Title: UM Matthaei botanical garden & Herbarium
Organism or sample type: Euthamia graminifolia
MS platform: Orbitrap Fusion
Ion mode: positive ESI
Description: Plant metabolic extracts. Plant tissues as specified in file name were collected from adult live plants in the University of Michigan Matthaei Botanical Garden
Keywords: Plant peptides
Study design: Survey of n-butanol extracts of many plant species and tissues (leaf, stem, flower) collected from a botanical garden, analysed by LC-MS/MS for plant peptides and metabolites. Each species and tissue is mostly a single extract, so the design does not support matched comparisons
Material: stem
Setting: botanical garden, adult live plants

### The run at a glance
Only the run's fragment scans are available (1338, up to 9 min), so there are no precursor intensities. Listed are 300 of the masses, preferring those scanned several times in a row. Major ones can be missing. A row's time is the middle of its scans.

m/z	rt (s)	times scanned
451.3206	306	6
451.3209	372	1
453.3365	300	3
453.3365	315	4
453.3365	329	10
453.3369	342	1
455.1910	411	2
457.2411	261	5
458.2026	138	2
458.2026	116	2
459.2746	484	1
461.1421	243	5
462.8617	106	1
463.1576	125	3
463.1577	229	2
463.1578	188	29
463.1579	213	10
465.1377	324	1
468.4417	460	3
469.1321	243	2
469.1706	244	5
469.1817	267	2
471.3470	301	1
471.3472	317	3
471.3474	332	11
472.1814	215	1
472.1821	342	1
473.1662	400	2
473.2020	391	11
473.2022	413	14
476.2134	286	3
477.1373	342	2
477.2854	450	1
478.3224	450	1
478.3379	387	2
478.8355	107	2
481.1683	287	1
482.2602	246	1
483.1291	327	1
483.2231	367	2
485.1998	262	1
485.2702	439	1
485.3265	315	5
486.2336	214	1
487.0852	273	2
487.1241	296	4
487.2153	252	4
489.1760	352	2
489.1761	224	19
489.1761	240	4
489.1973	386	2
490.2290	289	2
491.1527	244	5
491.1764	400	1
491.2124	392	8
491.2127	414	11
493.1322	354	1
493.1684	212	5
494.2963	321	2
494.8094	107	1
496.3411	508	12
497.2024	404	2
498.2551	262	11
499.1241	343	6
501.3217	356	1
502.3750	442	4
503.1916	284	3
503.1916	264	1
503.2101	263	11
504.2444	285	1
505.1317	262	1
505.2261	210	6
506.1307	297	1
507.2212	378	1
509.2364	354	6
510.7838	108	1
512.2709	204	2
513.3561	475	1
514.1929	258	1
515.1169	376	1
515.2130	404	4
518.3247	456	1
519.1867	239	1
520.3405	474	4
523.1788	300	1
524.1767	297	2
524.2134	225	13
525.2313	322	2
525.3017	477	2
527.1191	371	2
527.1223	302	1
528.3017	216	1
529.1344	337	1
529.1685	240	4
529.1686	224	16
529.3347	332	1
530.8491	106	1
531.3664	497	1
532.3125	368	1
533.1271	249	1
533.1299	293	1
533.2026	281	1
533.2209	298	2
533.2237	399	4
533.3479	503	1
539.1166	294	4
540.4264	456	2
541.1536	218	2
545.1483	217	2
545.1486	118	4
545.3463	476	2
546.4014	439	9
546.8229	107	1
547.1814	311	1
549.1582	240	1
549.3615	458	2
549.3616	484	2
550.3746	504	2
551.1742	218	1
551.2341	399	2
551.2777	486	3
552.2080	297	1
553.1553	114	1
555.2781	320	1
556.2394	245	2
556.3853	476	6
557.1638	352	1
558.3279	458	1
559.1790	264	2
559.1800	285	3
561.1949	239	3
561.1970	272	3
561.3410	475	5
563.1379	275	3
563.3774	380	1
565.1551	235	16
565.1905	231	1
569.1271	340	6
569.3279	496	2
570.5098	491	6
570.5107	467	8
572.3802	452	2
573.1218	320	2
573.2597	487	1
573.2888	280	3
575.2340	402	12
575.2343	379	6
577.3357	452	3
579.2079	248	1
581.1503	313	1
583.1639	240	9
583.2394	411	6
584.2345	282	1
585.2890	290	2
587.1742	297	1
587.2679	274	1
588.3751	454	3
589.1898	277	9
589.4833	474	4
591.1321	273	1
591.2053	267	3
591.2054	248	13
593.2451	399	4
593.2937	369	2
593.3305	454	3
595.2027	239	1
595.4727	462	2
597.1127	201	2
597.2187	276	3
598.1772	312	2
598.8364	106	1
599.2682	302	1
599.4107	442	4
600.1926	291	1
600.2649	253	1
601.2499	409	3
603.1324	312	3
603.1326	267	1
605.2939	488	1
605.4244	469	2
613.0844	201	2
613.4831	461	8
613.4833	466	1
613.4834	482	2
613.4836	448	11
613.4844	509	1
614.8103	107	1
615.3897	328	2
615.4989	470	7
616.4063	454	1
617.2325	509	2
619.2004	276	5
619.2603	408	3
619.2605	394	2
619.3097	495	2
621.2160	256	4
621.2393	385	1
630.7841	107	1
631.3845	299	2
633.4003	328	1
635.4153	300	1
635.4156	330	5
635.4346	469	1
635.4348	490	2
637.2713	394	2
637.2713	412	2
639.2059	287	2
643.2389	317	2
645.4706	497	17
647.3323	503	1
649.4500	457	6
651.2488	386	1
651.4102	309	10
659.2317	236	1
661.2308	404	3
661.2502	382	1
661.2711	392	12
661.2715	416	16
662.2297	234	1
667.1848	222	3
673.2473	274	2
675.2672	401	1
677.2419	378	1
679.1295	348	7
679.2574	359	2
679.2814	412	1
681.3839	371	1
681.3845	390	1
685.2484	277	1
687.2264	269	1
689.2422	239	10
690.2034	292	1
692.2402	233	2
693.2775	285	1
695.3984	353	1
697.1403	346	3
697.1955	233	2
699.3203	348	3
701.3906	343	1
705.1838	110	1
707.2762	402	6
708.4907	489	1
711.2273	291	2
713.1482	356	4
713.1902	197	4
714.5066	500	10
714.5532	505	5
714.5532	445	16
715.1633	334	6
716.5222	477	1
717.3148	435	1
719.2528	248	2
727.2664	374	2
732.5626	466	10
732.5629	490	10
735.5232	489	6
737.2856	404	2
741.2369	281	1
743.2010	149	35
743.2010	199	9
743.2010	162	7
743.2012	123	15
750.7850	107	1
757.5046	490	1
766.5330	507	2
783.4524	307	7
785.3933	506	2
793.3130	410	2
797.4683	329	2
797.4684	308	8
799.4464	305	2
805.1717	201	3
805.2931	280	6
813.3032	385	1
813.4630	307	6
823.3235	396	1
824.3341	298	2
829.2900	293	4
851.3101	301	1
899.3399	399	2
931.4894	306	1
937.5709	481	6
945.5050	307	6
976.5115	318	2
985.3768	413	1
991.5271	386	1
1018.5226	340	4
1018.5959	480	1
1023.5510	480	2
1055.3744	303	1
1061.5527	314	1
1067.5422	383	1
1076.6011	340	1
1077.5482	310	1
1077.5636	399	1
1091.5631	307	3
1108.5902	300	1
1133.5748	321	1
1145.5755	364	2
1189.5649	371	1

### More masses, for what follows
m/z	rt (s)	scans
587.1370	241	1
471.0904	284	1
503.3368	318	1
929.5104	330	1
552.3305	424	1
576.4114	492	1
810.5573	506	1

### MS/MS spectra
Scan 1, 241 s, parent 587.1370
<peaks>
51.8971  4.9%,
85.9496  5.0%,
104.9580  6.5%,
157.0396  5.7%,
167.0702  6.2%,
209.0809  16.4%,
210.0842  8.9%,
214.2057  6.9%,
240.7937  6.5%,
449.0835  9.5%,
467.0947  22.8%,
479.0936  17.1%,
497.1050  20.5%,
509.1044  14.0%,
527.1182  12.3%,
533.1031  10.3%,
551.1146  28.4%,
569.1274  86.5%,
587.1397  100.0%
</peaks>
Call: Tentatively Schaftoside, O=c1cc(-c2ccc(O)cc2)oc2c(C3OCC(O)C(O)C3O)c(O)c(C3OC(CO)C(O)C(O)C3O)c(O)c12 (C26H28O14, [M+Na]+). Confidence 0.60. Class: Flavonoids.
Candidates for C26H28O14 [M+Na]+, with the chance of each: Schaftoside, O=c1cc(-c2ccc(O)cc2)oc2c(C3OCC(O)C(O)C3O)c(O)c(C3OC(CO)C(O)C(O)C3O)c(O)c12, p=60%; Isoschaftoside, O=c1cc(-c2ccc(O)cc2)oc2c(C3OC(CO)C(O)C(O)C3O)c(O)c(C3OCC(O)C(O)C3O)c(O)c12, p=11%; COc1ccc(-c2cc(=O)c3c(O)c(C4OCC(O)C(O)C4O)c(O)c(C4OCC(O)C(O)C4O)c3o2)cc1O, p=3%; other, p=26%

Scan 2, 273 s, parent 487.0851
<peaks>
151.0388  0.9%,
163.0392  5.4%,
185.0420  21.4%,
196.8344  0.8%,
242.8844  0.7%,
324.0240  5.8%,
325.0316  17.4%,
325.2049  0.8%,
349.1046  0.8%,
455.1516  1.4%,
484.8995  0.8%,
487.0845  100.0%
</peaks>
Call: Hyperoside, O=c1c(OC2OC(CO)C(O)C(O)C2O)c(-c2ccc(O)c(O)c2)oc2cc(O)cc(O)c12 or a close isomer (C21H20O12, [M+Na]+). Confidence 0.94.
Candidates for C21H20O12 [M+Na]+, with the chance of each: Hyperoside, O=c1c(OC2OC(CO)C(O)C(O)C2O)c(-c2ccc(O)c(O)c2)oc2cc(O)cc(O)c12, p=30%; Isoquercitroside, O=c1c(OC2OC(C(O)CO)C(O)C2O)c(-c2ccc(O)c(O)c2)oc2cc(O)cc(O)c12, p=9%; O=c1c(OC2OC(CO)C(O)C(O)C2O)c(-c2cc(O)cc(O)c2)oc2cc(O)cc(O)c12, p=3%; other, p=58%

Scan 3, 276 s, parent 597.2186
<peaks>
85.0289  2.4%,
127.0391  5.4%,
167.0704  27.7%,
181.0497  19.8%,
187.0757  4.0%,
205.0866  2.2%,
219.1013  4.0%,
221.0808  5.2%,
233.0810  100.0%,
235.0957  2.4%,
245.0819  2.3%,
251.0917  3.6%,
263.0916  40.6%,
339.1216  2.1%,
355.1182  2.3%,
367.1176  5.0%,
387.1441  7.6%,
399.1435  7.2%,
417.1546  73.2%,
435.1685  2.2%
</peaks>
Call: Tentatively COc1cc(C(=O)C2COC(c3cc(OC)c(OC4OC(CO)C(O)C(O)C4O)c(OC)c3)C2CO)cc(OC)c1O or a related isomer (C28H36O14, [M+H]+). Confidence 0.52.

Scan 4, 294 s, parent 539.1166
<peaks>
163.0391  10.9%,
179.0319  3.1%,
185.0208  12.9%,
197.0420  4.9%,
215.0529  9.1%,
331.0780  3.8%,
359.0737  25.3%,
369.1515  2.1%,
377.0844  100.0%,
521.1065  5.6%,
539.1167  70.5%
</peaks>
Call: Isochlorogenic acid A, C25H24O12, [M+Na]+, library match (level 2). SMILES O=C(C=Cc1ccc(O)c(O)c1)OC1CC(O)(C(=O)O)CC(OC(=O)C=Cc2ccc(O)c(O)c2)C1O

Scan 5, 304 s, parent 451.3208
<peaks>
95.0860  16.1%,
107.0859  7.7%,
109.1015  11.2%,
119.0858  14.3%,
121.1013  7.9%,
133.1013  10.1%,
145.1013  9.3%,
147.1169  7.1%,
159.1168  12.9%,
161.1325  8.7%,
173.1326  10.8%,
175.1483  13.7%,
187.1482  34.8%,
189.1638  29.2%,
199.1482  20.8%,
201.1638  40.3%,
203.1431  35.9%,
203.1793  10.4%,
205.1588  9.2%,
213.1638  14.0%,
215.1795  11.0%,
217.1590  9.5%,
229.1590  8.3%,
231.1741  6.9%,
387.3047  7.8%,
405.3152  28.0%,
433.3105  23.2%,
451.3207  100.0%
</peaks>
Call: Assigned product ions: 201.1638 C15H21+, 187.1482 C14H19+. Level 3: C30H42O3 | [M+H]+ | Dysolenticin B or isomer | CC(C)=CC1C=C(C2CCC3(C)C4=CCC5C(C)(C)C(=O)CCC5(C)C4CCC23C)C(=O)O1

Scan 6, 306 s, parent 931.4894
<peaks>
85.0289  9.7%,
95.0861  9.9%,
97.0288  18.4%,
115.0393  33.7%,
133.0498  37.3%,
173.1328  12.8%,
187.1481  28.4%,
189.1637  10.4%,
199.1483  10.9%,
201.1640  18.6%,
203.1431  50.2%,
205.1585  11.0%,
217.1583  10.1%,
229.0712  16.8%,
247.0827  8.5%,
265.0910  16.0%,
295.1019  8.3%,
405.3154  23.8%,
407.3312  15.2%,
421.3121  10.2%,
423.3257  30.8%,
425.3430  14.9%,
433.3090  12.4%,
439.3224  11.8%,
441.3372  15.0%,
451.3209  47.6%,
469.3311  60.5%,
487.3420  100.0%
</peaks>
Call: Tentatively CC1(C)CCC2(C(=O)OC3OCC(O)C(O)C3O)C(OC3OC(CO)C(O)C(O)C3OC3OCC(O)C(O)C3O)CC3(C)C(=CCC4C5(C)CC(O)C(O)C(C)(CO)C5CCC43C)C2C1 or a related isomer (C46H74O19, [M+H]+). Confidence 0.51.

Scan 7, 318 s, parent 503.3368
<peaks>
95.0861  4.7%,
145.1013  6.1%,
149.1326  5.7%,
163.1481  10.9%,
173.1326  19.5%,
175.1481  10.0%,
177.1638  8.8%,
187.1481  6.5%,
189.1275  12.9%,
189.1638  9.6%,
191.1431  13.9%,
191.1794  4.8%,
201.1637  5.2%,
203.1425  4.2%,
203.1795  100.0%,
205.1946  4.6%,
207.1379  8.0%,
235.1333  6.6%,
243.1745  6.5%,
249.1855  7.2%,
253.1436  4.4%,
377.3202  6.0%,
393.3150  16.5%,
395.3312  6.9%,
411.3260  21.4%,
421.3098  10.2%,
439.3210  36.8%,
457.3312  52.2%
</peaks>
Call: [M+H]+ of C30H46O6; probably Medicagenic acid, CC1(C)CCC2(C(=O)O)CCC3(C)C(=CCC4C5(C)CC(O)C(O)C(C)(C(=O)O)C5CCC43C)C2C1 or a near isomer. Confidence 0.82.
Candidates for C30H46O6 [M+H]+, with the chance of each: Medicagenic acid, CC1(C)CCC2(C(=O)O)CCC3(C)C(=CCC4C5(C)CC(O)C(O)C(C)(C(=O)O)C5CCC43C)C2C1, p=42%; other, p=58%

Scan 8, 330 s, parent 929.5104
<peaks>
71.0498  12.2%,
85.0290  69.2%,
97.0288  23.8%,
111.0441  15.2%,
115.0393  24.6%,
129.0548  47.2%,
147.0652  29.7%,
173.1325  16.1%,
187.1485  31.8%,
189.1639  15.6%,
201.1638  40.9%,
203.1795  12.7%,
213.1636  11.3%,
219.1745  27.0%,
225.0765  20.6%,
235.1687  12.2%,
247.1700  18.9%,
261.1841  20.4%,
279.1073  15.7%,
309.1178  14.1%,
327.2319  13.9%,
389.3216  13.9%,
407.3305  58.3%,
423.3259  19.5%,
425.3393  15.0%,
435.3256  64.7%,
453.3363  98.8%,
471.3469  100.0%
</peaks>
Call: Assigned ions: 471.3469 C30H47O4+, 453.3363 C30H45O3+, 435.3256 C30H43O2+, 407.3305 C29H43O+, 129.0548 C6H9O3+, 85.0290 C4H5O2+. Tentatively CC1OC(OC2C(OC(=O)C34CCC(C)(C)CC3C3=CCC5C6(C)CC(O)C(OC7OCC(O)C(O)C7O)C(C)(CO)C6CCC5(C)C3(C)CC4)OC(CO)C(O)C2O)C(O)C(O)C1O or a related isomer (C47H76O18, [M+H]+). Confidence 0.52. Class: Prenol lipids.

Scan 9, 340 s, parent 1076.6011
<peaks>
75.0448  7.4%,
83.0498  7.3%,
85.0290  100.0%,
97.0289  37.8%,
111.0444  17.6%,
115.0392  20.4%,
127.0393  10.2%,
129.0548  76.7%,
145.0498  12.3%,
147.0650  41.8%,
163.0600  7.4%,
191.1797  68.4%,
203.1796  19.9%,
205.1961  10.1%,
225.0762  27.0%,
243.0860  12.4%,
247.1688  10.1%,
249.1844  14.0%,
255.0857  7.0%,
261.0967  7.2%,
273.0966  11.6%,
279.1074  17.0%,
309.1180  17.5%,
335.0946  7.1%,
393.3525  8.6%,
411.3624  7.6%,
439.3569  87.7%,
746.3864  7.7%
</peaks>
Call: Tentatively CC1OC(OC2C(OC3C(OC4CCC5(C)C(CCC6(C)C5CC=C5C7CC(C)(C)CCC7(C(=O)OC7OC(CO)C(O)C(O)C7O)CCC56C)C4(C)C)OCC(O)C3O)OC(CO)C(O)C2O)C(O)C(O)C1O or a related isomer (C53H86O21, [M+NH4]+). Confidence 0.52.

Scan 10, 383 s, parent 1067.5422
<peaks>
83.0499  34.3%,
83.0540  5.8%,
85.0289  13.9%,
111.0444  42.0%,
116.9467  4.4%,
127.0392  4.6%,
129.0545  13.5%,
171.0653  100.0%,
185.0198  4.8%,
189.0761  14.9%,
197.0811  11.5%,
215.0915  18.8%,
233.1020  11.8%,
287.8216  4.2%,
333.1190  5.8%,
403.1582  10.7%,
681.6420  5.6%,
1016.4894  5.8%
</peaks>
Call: Fragment formulas: 215.0915 C10H15O5+, 189.0761 C8H13O5+, 171.0653 C8H11O4+, 111.0444 C6H7O2+, 85.0289 C4H5O2+, 83.0499 C5H7O+. Tentatively CC1OC(OC2C(CO)OC(OCC3OC(OC(=O)C45CCC(C)(C)CC4C4=CCC6C7(C)CCC(OC8OC(CO)C(O)C(O)C8O)C(C)(C=O)C7CCC6(C)C4(C)CC5)C(O)C(O)C3O)C(O)C2O)C(O)C(O)C1O or a related isomer (C54H86O23, [M+H-2H2O]+). Confidence 0.51.

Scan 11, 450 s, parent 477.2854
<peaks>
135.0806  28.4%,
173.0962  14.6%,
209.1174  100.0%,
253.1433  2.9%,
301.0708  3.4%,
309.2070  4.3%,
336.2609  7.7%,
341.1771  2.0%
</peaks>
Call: Likely CCCCOCCOCC(O)COc1ccc(C(C)(C)c2ccc(OCC(O)CO)cc2)cc1 (C27H40O7, [M+H]+). Confidence 0.72.
Candidates for C27H40O7 [M+H]+, with the chance of each: CCCCOCCOCC(O)COc1ccc(C(C)(C)c2ccc(OCC(O)CO)cc2)cc1, p=72%; other, p=28%

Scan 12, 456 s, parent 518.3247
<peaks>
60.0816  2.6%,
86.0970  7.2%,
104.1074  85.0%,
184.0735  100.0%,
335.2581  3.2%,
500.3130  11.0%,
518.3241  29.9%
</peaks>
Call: [M+H]+ of LPC 18:3, C26H48NO7P (rule-based lipid annotation).

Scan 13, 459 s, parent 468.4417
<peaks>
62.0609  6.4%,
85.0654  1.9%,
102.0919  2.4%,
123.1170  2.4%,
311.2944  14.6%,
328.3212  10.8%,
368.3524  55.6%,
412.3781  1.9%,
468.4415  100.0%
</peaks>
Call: Fragments: 368.3524 C23H46NO2+, 311.2944 C20H39O2+. [M+H]+ of C29H57NO3; probably CCCCCCCCCCCCCCCCCC(=O)OCCN1C(C)(C)CC(O)CC1(C)C or a near isomer. Confidence 0.71.

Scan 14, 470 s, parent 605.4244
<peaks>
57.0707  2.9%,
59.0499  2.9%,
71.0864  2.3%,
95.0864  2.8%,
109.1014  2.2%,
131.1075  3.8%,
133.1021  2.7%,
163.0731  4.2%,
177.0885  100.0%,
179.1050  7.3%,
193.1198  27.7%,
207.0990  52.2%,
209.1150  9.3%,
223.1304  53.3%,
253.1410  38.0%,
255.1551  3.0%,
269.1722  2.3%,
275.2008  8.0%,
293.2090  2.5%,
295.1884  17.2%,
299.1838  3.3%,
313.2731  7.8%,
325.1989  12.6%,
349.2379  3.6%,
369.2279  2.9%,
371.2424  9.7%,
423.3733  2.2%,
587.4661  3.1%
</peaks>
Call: Tentatively Polidocanol, CCCCCCCCCCCCOCCOCCOCCOCCOCCOCCOCCOCCOCCO or a related isomer (C30H62O10, [M+Na]+). Another ion of the same compound would help confirm this. Confidence 0.53.

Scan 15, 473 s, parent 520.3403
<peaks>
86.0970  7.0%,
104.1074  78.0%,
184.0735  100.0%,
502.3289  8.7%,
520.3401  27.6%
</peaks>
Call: LPC 18:2, C26H50NO7P, [M+H]+; lysophosphatidylcholine by its class-specific fragments. The chain is known only by its carbons and double bonds.

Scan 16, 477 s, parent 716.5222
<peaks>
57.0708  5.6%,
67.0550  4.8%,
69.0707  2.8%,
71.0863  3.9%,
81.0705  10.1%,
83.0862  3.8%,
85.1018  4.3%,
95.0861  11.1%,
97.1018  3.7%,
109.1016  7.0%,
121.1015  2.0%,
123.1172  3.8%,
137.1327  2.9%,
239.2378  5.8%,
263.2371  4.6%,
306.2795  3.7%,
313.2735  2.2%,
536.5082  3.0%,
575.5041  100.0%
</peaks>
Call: Assigned ions: 575.5041 C37H67O4+, 109.1016 C8H13+, 95.0861 C7H11+, 81.0705 C6H9+. Fragments are those of a phosphatidylethanolamine. Mass fits PE 34:2, C39H74NO8P, as [M+H]+. Only the total of carbons and double bonds is known.

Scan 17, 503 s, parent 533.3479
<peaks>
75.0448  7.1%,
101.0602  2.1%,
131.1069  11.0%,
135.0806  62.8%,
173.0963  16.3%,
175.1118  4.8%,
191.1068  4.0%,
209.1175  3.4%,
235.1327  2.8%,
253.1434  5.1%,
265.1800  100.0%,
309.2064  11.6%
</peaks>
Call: Assigned product ions: 265.1800 C16H25O3+, 135.0806 C9H11O+. Likely CCCCOCCOCC(O)COc1ccc(C(C)(C)c2ccc(OCC(O)COCCCC)cc2)cc1 (C31H48O7, [M+H]+). Confidence 0.74.
Candidates for C31H48O7 [M+H]+, with the chance of each: CCCCOCCOCC(O)COc1ccc(C(C)(C)c2ccc(OCC(O)COCCCC)cc2)cc1, p=74%; other, p=26%

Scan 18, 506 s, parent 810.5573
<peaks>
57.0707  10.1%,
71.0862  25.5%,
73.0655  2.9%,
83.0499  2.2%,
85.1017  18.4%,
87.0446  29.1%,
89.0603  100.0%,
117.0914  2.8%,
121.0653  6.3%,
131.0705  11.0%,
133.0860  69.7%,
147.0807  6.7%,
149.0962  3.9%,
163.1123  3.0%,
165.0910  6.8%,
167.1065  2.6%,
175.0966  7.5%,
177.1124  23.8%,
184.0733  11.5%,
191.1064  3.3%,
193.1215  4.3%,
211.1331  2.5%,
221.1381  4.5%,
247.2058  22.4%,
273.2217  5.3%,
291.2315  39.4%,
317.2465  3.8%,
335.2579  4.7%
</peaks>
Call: Tentatively CCCCCCCCCc1ccc(OCCOCCOCCOCCOCCOCCOCCOCCOCCOCCOCCOCCOCCO)cc1 or a related isomer (C41H76O14, [M+NH4]+). Confidence 0.52.
Candidates for C41H76O14 [M+NH4]+, with the chance of each: CCCCCCCCCc1ccc(OCCOCCOCCOCCOCCOCCOCCOCCOCCOCCOCCOCCOCCO)cc1, p=23%; CCCCCCC(C)(C)c1ccc(OCCOCCOCCOCCOCCOCCOCCOCCOCCOCCOCCOCCOCCO)cc1, p=5%; CCC(C)CCC(CC)c1ccc(OCCOCCOCCOCCOCCOCCOCCOCCOCCOCCOCCOCCOCCO)cc1, p=5%; CCCCCC(C)(CC)c1ccc(OCCOCCOCCOCCOCCOCCOCCOCCOCCOCCOCCOCCOCCO)cc1, p=3%; other, p=64%

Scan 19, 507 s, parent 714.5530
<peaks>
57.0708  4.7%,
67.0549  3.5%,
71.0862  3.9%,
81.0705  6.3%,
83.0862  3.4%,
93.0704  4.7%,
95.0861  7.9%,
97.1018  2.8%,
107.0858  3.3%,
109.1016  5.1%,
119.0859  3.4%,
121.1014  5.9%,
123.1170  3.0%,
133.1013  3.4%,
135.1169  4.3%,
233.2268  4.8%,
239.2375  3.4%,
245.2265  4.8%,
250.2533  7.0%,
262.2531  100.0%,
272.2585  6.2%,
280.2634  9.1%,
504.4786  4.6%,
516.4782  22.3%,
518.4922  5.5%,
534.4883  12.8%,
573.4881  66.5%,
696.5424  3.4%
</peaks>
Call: Tentatively the lipid HexCer 34:2;O3 (C40H75NO9, [M+H]+). Confidence 0.62.

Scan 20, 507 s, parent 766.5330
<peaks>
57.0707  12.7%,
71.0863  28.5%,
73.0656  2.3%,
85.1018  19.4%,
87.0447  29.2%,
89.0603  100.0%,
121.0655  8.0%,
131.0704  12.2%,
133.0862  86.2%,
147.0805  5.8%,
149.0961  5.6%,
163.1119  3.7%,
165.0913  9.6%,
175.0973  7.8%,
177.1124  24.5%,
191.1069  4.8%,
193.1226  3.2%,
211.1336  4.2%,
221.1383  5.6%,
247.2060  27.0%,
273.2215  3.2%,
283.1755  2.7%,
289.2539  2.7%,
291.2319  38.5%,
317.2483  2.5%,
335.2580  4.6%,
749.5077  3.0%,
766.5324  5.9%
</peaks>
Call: Fragment formulas: 291.2319 C19H31O2+, 133.0862 C6H13O3+, 89.0603 C4H9O2+. Tentatively CCCCCCCCCc1ccc(OCCOCCOCCOCCOCCOCCOCCOCCOCCOCCOCCOCCO)cc1 or a related isomer (C39H72O13, [M+NH4]+). Confidence 0.52.
Candidates for C39H72O13 [M+NH4]+, with the chance of each: CCCCCCCCCc1ccc(OCCOCCOCCOCCOCCOCCOCCOCCOCCOCCOCCOCCO)cc1, p=33%; CCCCCCC(C)(C)c1ccc(OCCOCCOCCOCCOCCOCCOCCOCCOCCOCCOCCOCCO)cc1, p=4%; other, p=63%

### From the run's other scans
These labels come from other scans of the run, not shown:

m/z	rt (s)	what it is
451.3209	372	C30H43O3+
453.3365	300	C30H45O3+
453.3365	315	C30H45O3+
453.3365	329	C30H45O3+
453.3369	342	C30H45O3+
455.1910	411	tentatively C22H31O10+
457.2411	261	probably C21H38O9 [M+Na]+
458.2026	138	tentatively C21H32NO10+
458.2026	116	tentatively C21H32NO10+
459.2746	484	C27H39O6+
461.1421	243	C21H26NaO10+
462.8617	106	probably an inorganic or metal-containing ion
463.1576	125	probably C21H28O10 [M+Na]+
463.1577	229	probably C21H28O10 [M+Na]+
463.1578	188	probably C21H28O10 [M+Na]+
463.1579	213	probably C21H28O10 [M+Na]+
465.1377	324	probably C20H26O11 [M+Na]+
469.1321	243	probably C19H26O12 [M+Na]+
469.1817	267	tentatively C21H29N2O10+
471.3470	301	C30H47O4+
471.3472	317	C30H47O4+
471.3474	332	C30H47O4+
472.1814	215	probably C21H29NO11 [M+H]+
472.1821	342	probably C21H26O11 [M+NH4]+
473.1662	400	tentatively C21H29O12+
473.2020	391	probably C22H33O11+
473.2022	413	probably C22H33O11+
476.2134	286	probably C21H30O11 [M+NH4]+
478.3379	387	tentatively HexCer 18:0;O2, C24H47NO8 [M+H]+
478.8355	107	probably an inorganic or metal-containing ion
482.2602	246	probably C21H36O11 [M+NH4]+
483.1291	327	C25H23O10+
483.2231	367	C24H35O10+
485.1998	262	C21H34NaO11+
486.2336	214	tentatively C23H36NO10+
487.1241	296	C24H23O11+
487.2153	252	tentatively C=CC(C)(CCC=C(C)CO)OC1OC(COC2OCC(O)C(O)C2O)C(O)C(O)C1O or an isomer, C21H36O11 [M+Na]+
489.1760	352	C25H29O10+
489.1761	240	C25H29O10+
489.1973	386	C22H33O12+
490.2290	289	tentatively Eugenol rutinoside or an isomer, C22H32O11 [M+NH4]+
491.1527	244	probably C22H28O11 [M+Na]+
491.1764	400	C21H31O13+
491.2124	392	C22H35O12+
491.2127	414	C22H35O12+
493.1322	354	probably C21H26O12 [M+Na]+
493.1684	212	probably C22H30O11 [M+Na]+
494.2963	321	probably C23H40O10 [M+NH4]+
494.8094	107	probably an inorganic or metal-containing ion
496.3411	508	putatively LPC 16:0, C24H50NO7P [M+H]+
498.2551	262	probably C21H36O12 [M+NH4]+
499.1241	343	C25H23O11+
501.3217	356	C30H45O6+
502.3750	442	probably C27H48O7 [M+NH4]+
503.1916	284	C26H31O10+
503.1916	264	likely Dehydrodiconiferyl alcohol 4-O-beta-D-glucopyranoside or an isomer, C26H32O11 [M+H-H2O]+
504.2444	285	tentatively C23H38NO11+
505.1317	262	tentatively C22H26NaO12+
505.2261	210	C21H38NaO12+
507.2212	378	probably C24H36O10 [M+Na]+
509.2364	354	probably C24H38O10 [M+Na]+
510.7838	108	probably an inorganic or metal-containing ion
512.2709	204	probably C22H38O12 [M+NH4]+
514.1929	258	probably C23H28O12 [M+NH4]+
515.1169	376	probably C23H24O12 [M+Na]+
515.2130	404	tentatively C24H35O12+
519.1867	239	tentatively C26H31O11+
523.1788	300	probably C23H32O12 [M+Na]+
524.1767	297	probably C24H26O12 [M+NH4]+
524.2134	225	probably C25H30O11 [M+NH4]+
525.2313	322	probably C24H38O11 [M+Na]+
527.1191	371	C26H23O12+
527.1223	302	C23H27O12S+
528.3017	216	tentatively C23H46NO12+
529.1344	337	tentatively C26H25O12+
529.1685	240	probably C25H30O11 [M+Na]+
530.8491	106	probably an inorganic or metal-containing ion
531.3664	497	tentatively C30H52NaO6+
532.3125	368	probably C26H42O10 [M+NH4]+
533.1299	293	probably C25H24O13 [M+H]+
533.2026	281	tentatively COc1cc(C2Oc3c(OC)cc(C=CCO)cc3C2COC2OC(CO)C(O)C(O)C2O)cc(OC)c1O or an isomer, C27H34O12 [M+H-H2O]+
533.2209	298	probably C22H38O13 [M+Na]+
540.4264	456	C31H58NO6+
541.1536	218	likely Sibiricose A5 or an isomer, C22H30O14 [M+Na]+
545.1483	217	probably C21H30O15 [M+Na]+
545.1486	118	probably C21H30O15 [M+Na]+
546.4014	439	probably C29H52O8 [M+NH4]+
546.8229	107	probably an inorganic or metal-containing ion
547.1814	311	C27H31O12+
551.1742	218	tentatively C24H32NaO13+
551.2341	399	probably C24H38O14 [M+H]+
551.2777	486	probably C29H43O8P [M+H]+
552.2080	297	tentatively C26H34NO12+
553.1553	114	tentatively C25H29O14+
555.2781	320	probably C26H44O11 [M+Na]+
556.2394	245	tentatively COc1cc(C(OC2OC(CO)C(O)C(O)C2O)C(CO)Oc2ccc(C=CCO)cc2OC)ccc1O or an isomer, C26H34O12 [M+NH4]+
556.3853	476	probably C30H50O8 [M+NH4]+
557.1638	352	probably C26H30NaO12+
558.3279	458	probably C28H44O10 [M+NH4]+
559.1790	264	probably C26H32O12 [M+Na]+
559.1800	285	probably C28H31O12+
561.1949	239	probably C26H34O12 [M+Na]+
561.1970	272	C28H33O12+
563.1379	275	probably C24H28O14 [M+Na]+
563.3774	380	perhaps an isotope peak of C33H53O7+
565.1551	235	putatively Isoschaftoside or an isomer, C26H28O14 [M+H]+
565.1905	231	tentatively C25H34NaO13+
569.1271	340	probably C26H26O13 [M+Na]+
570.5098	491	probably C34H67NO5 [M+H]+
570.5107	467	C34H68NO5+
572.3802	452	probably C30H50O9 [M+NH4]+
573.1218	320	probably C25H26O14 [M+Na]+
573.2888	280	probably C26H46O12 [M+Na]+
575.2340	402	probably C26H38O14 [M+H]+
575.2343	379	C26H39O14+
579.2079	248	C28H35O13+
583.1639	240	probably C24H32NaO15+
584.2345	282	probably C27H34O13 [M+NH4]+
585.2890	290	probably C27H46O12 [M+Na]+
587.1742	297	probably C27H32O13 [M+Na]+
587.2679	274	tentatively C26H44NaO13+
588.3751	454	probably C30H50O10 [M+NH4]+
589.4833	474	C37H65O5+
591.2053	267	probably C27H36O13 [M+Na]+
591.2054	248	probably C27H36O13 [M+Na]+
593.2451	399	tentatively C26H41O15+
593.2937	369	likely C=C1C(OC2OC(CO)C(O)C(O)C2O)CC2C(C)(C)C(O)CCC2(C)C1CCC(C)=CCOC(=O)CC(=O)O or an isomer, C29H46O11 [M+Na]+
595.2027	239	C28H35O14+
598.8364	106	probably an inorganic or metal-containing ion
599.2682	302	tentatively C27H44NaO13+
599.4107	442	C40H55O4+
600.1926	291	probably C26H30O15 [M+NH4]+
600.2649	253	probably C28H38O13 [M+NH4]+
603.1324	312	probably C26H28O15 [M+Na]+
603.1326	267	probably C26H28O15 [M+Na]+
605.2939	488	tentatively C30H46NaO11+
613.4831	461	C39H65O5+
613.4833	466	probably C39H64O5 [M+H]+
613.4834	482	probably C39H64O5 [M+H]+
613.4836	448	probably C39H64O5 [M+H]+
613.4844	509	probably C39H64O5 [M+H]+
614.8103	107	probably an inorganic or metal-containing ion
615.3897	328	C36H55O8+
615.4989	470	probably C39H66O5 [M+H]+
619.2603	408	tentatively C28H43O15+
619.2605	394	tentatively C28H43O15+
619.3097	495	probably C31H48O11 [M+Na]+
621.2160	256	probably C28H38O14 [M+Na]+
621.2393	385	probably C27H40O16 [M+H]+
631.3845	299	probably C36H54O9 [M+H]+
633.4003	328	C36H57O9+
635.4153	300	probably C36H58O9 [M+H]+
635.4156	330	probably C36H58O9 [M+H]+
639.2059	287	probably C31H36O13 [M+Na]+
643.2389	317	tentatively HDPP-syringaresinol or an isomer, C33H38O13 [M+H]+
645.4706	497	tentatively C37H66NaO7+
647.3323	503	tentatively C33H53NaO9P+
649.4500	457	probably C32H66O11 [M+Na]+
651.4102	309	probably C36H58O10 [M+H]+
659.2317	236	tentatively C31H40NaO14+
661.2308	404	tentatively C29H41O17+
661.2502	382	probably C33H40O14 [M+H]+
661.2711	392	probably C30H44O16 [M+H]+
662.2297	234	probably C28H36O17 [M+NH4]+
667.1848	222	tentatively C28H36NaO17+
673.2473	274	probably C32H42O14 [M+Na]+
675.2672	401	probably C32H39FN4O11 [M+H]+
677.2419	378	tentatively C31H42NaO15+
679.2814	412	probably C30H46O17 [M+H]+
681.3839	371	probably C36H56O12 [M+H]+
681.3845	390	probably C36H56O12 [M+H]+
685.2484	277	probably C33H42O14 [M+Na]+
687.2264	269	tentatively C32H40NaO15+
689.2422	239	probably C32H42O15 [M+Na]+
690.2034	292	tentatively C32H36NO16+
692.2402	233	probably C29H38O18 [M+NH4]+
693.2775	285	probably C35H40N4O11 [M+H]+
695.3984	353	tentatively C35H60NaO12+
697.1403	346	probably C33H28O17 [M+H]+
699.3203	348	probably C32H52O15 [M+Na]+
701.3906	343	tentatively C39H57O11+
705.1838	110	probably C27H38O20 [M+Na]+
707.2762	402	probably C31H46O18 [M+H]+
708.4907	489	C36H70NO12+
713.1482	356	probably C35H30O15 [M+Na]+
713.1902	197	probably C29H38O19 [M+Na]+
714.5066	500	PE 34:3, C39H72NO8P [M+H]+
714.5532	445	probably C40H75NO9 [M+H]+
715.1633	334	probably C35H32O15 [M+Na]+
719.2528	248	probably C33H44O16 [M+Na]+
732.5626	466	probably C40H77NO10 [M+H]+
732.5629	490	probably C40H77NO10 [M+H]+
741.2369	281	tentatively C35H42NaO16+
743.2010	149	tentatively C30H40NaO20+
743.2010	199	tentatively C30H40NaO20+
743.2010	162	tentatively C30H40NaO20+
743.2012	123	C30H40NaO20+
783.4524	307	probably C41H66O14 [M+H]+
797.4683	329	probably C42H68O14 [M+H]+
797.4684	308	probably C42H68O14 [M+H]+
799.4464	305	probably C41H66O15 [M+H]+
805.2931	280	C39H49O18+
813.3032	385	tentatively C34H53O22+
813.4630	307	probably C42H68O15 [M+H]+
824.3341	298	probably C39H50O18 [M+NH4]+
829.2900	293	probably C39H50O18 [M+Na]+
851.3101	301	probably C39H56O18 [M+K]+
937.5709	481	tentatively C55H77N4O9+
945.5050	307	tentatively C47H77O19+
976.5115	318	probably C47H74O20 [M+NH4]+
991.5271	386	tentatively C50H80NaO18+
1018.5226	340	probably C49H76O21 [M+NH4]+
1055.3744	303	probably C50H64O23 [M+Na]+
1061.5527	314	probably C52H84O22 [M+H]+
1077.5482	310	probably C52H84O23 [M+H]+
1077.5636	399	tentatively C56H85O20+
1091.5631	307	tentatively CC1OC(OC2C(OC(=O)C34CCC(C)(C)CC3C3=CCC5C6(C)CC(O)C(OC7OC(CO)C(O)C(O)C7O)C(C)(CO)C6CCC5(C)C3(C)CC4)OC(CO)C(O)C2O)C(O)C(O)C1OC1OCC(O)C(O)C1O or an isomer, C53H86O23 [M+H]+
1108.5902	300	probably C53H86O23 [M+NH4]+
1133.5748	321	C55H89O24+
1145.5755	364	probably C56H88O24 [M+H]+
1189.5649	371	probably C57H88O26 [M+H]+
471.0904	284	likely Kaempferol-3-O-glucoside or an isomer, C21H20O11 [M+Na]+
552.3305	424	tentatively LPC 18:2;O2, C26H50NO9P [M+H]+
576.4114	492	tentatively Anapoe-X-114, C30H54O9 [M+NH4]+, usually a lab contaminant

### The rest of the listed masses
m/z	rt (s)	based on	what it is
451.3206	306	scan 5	tentatively Dysolenticin B or an isomer, C30H42O3 [M+H]+
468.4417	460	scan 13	likely CCCCCCCCCCCCCCCCCC(=O)OCCN1C(C)(C)CC(O)CC1(C)C or an isomer, C29H57NO3 [M+H]+, usually a lab contaminant
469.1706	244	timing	probably [M+H]+ of the molecule that gives 491.1527 (C22H28O11)
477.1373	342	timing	probably [M+Na]+ of the molecule that gives 472.1821 (C21H26O11)
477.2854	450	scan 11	likely CCCCOCCOCC(O)COc1ccc(C(C)(C)c2ccc(OCC(O)CO)cc2)cc1, C27H40O7 [M+H]+, usually a lab contaminant
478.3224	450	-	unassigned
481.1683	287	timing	probably [M+Na]+ of the molecule that gives 476.2134 (C21H30O11)
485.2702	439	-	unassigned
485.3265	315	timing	probably [M+H-H2O]+ of the molecule that gives 503.3368 (likely Medicagenic acid or an isomer)
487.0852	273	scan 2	Hyperoside or an isomer, C21H20O12 [M+Na]+
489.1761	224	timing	probably [M+H-H2O]+ of the molecule that gives 524.2134 (C25H30O11)
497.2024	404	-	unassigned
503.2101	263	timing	probably [M+Na]+ of the molecule that gives 498.2551 (C21H36O12)
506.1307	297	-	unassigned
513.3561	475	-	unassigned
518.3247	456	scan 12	LPC 18:3, C26H48NO7P [M+H]+
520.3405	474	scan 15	LPC 18:2, C26H50NO7P [M+H]+
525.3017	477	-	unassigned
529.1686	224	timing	probably [M+Na]+ of the molecule that gives 524.2134 (C25H30O11)
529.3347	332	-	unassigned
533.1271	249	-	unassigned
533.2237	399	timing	probably [M+H-H2O]+ of the molecule that gives 551.2341 (C24H38O14)
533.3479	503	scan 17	likely CCCCOCCOCC(O)COc1ccc(C(C)(C)c2ccc(OCC(O)COCCCC)cc2)cc1, C31H48O7 [M+H]+, usually a lab contaminant
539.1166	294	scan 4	putatively Isochlorogenic acid A, C25H24O12 [M+Na]+
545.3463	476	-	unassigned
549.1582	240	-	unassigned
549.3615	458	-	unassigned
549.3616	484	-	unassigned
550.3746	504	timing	probably [M+NH4]+ of the molecule that gives 533.3479 (C31H48O7), usually a lab contaminant
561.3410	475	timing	probably [M+Na]+ of the molecule that gives 556.3853 (C30H50O8)
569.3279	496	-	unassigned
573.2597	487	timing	probably [M+Na]+ of the molecule that gives 551.2777 (C29H43O8P)
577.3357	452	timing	probably [M+Na]+ of the molecule that gives 572.3802 (C30H50O9)
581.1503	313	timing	probably [M+H]+ of the molecule that gives 603.1324 (C26H28O15)
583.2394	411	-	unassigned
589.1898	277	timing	probably [M+Na]+ of the molecule that gives 584.2345 (C27H34O13)
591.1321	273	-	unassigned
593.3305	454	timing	probably [M+Na]+ of the molecule that gives 588.3751 (C30H50O10)
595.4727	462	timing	probably [M+H-H2O]+ of the molecule that gives 613.4833 (C39H64O5)
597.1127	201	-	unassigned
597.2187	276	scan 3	tentatively COc1cc(C(=O)C2COC(c3cc(OC)c(OC4OC(CO)C(O)C(O)C4O)c(OC)c3)C2CO)cc(OC)c1O or an isomer, C28H36O14 [M+H]+
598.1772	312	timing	probably [M+NH4]+ of the molecule that gives 603.1324 (C26H28O15)
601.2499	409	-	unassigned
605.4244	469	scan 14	tentatively Polidocanol or an isomer, C30H62O10 [M+Na]+, usually a lab contaminant
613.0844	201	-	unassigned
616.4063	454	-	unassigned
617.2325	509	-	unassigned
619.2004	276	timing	probably [M+Na]+ of the molecule that gives 597.2187 (C28H36O14)
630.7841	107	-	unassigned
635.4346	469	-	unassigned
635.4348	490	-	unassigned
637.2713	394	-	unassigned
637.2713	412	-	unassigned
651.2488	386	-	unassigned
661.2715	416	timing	probably [M+H-H2O]+ of the molecule that gives 679.2814 (C30H46O17)
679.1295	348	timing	probably [M+H-H2O]+ of the molecule that gives 697.1403 (C33H28O17)
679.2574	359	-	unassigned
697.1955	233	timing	probably [M+Na]+ of the molecule that gives 692.2402 (C29H38O18)
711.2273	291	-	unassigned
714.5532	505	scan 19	tentatively HexCer 34:2;O3, C40H75NO9 [M+H]+
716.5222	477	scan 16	PE 34:2, C39H74NO8P [M+H]+
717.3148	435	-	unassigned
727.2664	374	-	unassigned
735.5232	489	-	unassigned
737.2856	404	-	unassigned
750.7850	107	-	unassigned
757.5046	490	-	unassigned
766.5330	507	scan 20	tentatively CCCCCCCCCc1ccc(OCCOCCOCCOCCOCCOCCOCCOCCOCCOCCOCCOCCO)cc1 or an isomer, C39H72O13 [M+NH4]+, usually a lab contaminant
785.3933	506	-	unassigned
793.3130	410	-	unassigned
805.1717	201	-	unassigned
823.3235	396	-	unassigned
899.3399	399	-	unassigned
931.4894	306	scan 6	tentatively CC1(C)CCC2(C(=O)OC3OCC(O)C(O)C3O)C(OC3OC(CO)C(O)C(O)C3OC3OCC(O)C(O)C3O)CC3(C)C(=CCC4C5(C)CC(O)C(O)C(C)(CO)C5CCC43C)C2C1 or an isomer, C46H74O19 [M+H]+
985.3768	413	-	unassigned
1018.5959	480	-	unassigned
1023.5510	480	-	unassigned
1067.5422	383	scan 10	tentatively CC1OC(OC2C(CO)OC(OCC3OC(OC(=O)C45CCC(C)(C)CC4C4=CCC6C7(C)CCC(OC8OC(CO)C(O)C(O)C8O)C(C)(C=O)C7CCC6(C)C4(C)CC5)C(O)C(O)C3O)C(O)C2O)C(O)C(O)C1O or an isomer, C54H86O23 [M+H-2H2O]+
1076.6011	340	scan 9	tentatively CC1OC(OC2C(OC3C(OC4CCC5(C)C(CCC6(C)C5CC=C5C7CC(C)(C)CCC7(C(=O)OC7OC(CO)C(O)C(O)C7O)CCC56C)C4(C)C)OCC(O)C3O)OC(CO)C(O)C2O)C(O)C(O)C1O or an isomer, C53H86O21 [M+NH4]+
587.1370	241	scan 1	tentatively Schaftoside, C26H28O14 [M+Na]+
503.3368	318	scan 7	likely Medicagenic acid or an isomer, C30H46O6 [M+H]+
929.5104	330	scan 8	tentatively CC1OC(OC2C(OC(=O)C34CCC(C)(C)CC3C3=CCC5C6(C)CC(O)C(OC7OCC(O)C(O)C7O)C(C)(CO)C6CCC5(C)C3(C)CC4)OC(CO)C(O)C2O)C(O)C(O)C1O or an isomer, C47H76O18 [M+H]+
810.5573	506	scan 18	tentatively CCCCCCCCCc1ccc(OCCOCCOCCOCCOCCOCCOCCOCCOCCOCCOCCOCCOCCO)cc1 or an isomer, C41H76O14 [M+NH4]+, usually a lab contaminant

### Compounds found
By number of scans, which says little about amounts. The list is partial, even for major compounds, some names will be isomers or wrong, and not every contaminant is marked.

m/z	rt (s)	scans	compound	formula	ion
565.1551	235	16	putatively Isoschaftoside or an isomer	C26H28O14	[M+H]+
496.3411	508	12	putatively LPC 16:0	C24H50NO7P	[M+H]+
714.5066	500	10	PE 34:3	C39H72NO8P	[M+H]+
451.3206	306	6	tentatively Dysolenticin B or an isomer	C30H42O3	[M+H]+
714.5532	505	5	tentatively HexCer 34:2;O3	C40H75NO9	[M+H]+
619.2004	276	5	tentatively COc1cc(C(=O)C2COC(c3cc(OC)c(OC4OC(CO)C(O)C(O)C4O)c(OC)c3)C2CO)cc(OC)c1O or an isomer	C28H36O14	probably [M+Na]+
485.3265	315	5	likely Medicagenic acid or an isomer	C30H46O6	probably [M+H-H2O]+
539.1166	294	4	putatively Isochlorogenic acid A	C25H24O12	[M+Na]+
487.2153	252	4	tentatively C=CC(C)(CCC=C(C)CO)OC1OC(COC2OCC(O)C(O)C2O)C(O)C(O)C1O or an isomer	C21H36O11	[M+Na]+
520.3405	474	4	LPC 18:2	C26H50NO7P	[M+H]+
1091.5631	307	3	tentatively CC1OC(OC2C(OC(=O)C34CCC(C)(C)CC3C3=CCC5C6(C)CC(O)C(OC7OC(CO)C(O)C(O)C7O)C(C)(CO)C6CCC5(C)C3(C)CC4)OC(CO)C(O)C2O)C(O)C(O)C1OC1OCC(O)C(O)C1O or an isomer	C53H86O23	[M+H]+
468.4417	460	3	likely CCCCCCCCCCCCCCCCCC(=O)OCCN1C(C)(C)CC(O)CC1(C)C or an isomer, usually a lab contaminant	C29H57NO3	[M+H]+
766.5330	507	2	tentatively CCCCCCCCCc1ccc(OCCOCCOCCOCCOCCOCCOCCOCCOCCOCCOCCOCCO)cc1 or an isomer, usually a lab contaminant	C39H72O13	[M+NH4]+
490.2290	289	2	tentatively Eugenol rutinoside or an isomer	C22H32O11	[M+NH4]+
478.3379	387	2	tentatively HexCer 18:0;O2	C24H47NO8	[M+H]+
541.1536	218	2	likely Sibiricose A5 or an isomer	C22H30O14	[M+Na]+
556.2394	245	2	tentatively COc1cc(C(OC2OC(CO)C(O)C(O)C2O)C(CO)Oc2ccc(C=CCO)cc2OC)ccc1O or an isomer	C26H34O12	[M+NH4]+
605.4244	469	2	tentatively Polidocanol or an isomer, usually a lab contaminant	C30H62O10	[M+Na]+
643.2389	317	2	tentatively HDPP-syringaresinol or an isomer	C33H38O13	[M+H]+
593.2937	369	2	likely C=C1C(OC2OC(CO)C(O)C(O)C2O)CC2C(C)(C)C(O)CCC2(C)C1CCC(C)=CCOC(=O)CC(=O)O or an isomer	C29H46O11	[M+Na]+
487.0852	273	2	Hyperoside or an isomer	C21H20O12	[M+Na]+
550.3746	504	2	likely CCCCOCCOCC(O)COc1ccc(C(C)(C)c2ccc(OCC(O)COCCCC)cc2)cc1, usually a lab contaminant	C31H48O7	probably [M+NH4]+
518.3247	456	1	LPC 18:3	C26H48NO7P	[M+H]+
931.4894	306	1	tentatively CC1(C)CCC2(C(=O)OC3OCC(O)C(O)C3O)C(OC3OC(CO)C(O)C(O)C3OC3OCC(O)C(O)C3O)CC3(C)C(=CCC4C5(C)CC(O)C(O)C(C)(CO)C5CCC43C)C2C1 or an isomer	C46H74O19	[M+H]+
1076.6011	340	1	tentatively CC1OC(OC2C(OC3C(OC4CCC5(C)C(CCC6(C)C5CC=C5C7CC(C)(C)CCC7(C(=O)OC7OC(CO)C(O)C(O)C7O)CCC56C)C4(C)C)OCC(O)C3O)OC(CO)C(O)C2O)C(O)C(O)C1O or an isomer	C53H86O21	[M+NH4]+
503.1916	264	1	likely Dehydrodiconiferyl alcohol 4-O-beta-D-glucopyranoside or an isomer	C26H32O11	[M+H-H2O]+
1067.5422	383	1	tentatively CC1OC(OC2C(CO)OC(OCC3OC(OC(=O)C45CCC(C)(C)CC4C4=CCC6C7(C)CCC(OC8OC(CO)C(O)C(O)C8O)C(C)(C=O)C7CCC6(C)C4(C)CC5)C(O)C(O)C3O)C(O)C2O)C(O)C(O)C1O or an isomer	C54H86O23	[M+H-2H2O]+
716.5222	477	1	PE 34:2	C39H74NO8P	[M+H]+
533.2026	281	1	tentatively COc1cc(C2Oc3c(OC)cc(C=CCO)cc3C2COC2OC(CO)C(O)C(O)C2O)cc(OC)c1O or an isomer	C27H34O12	[M+H-H2O]+
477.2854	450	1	likely CCCCOCCOCC(O)COc1ccc(C(C)(C)c2ccc(OCC(O)CO)cc2)cc1, usually a lab contaminant	C27H40O7	[M+H]+
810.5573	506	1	tentatively CCCCCCCCCc1ccc(OCCOCCOCCOCCOCCOCCOCCOCCOCCOCCOCCOCCOCCO)cc1 or an isomer, usually a lab contaminant	C41H76O14	[M+NH4]+
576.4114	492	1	tentatively Anapoe-X-114, usually a lab contaminant	C30H54O9	[M+NH4]+
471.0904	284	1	likely Kaempferol-3-O-glucoside or an isomer	C21H20O11	[M+Na]+
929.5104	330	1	tentatively CC1OC(OC2C(OC(=O)C34CCC(C)(C)CC3C3=CCC5C6(C)CC(O)C(OC7OCC(O)C(O)C7O)C(C)(CO)C6CCC5(C)C3(C)CC4)OC(CO)C(O)C2O)C(O)C(O)C1O or an isomer	C47H76O18	[M+H]+
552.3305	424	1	tentatively LPC 18:2;O2	C26H50NO9P	[M+H]+
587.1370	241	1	tentatively Schaftoside	C26H28O14	[M+Na]+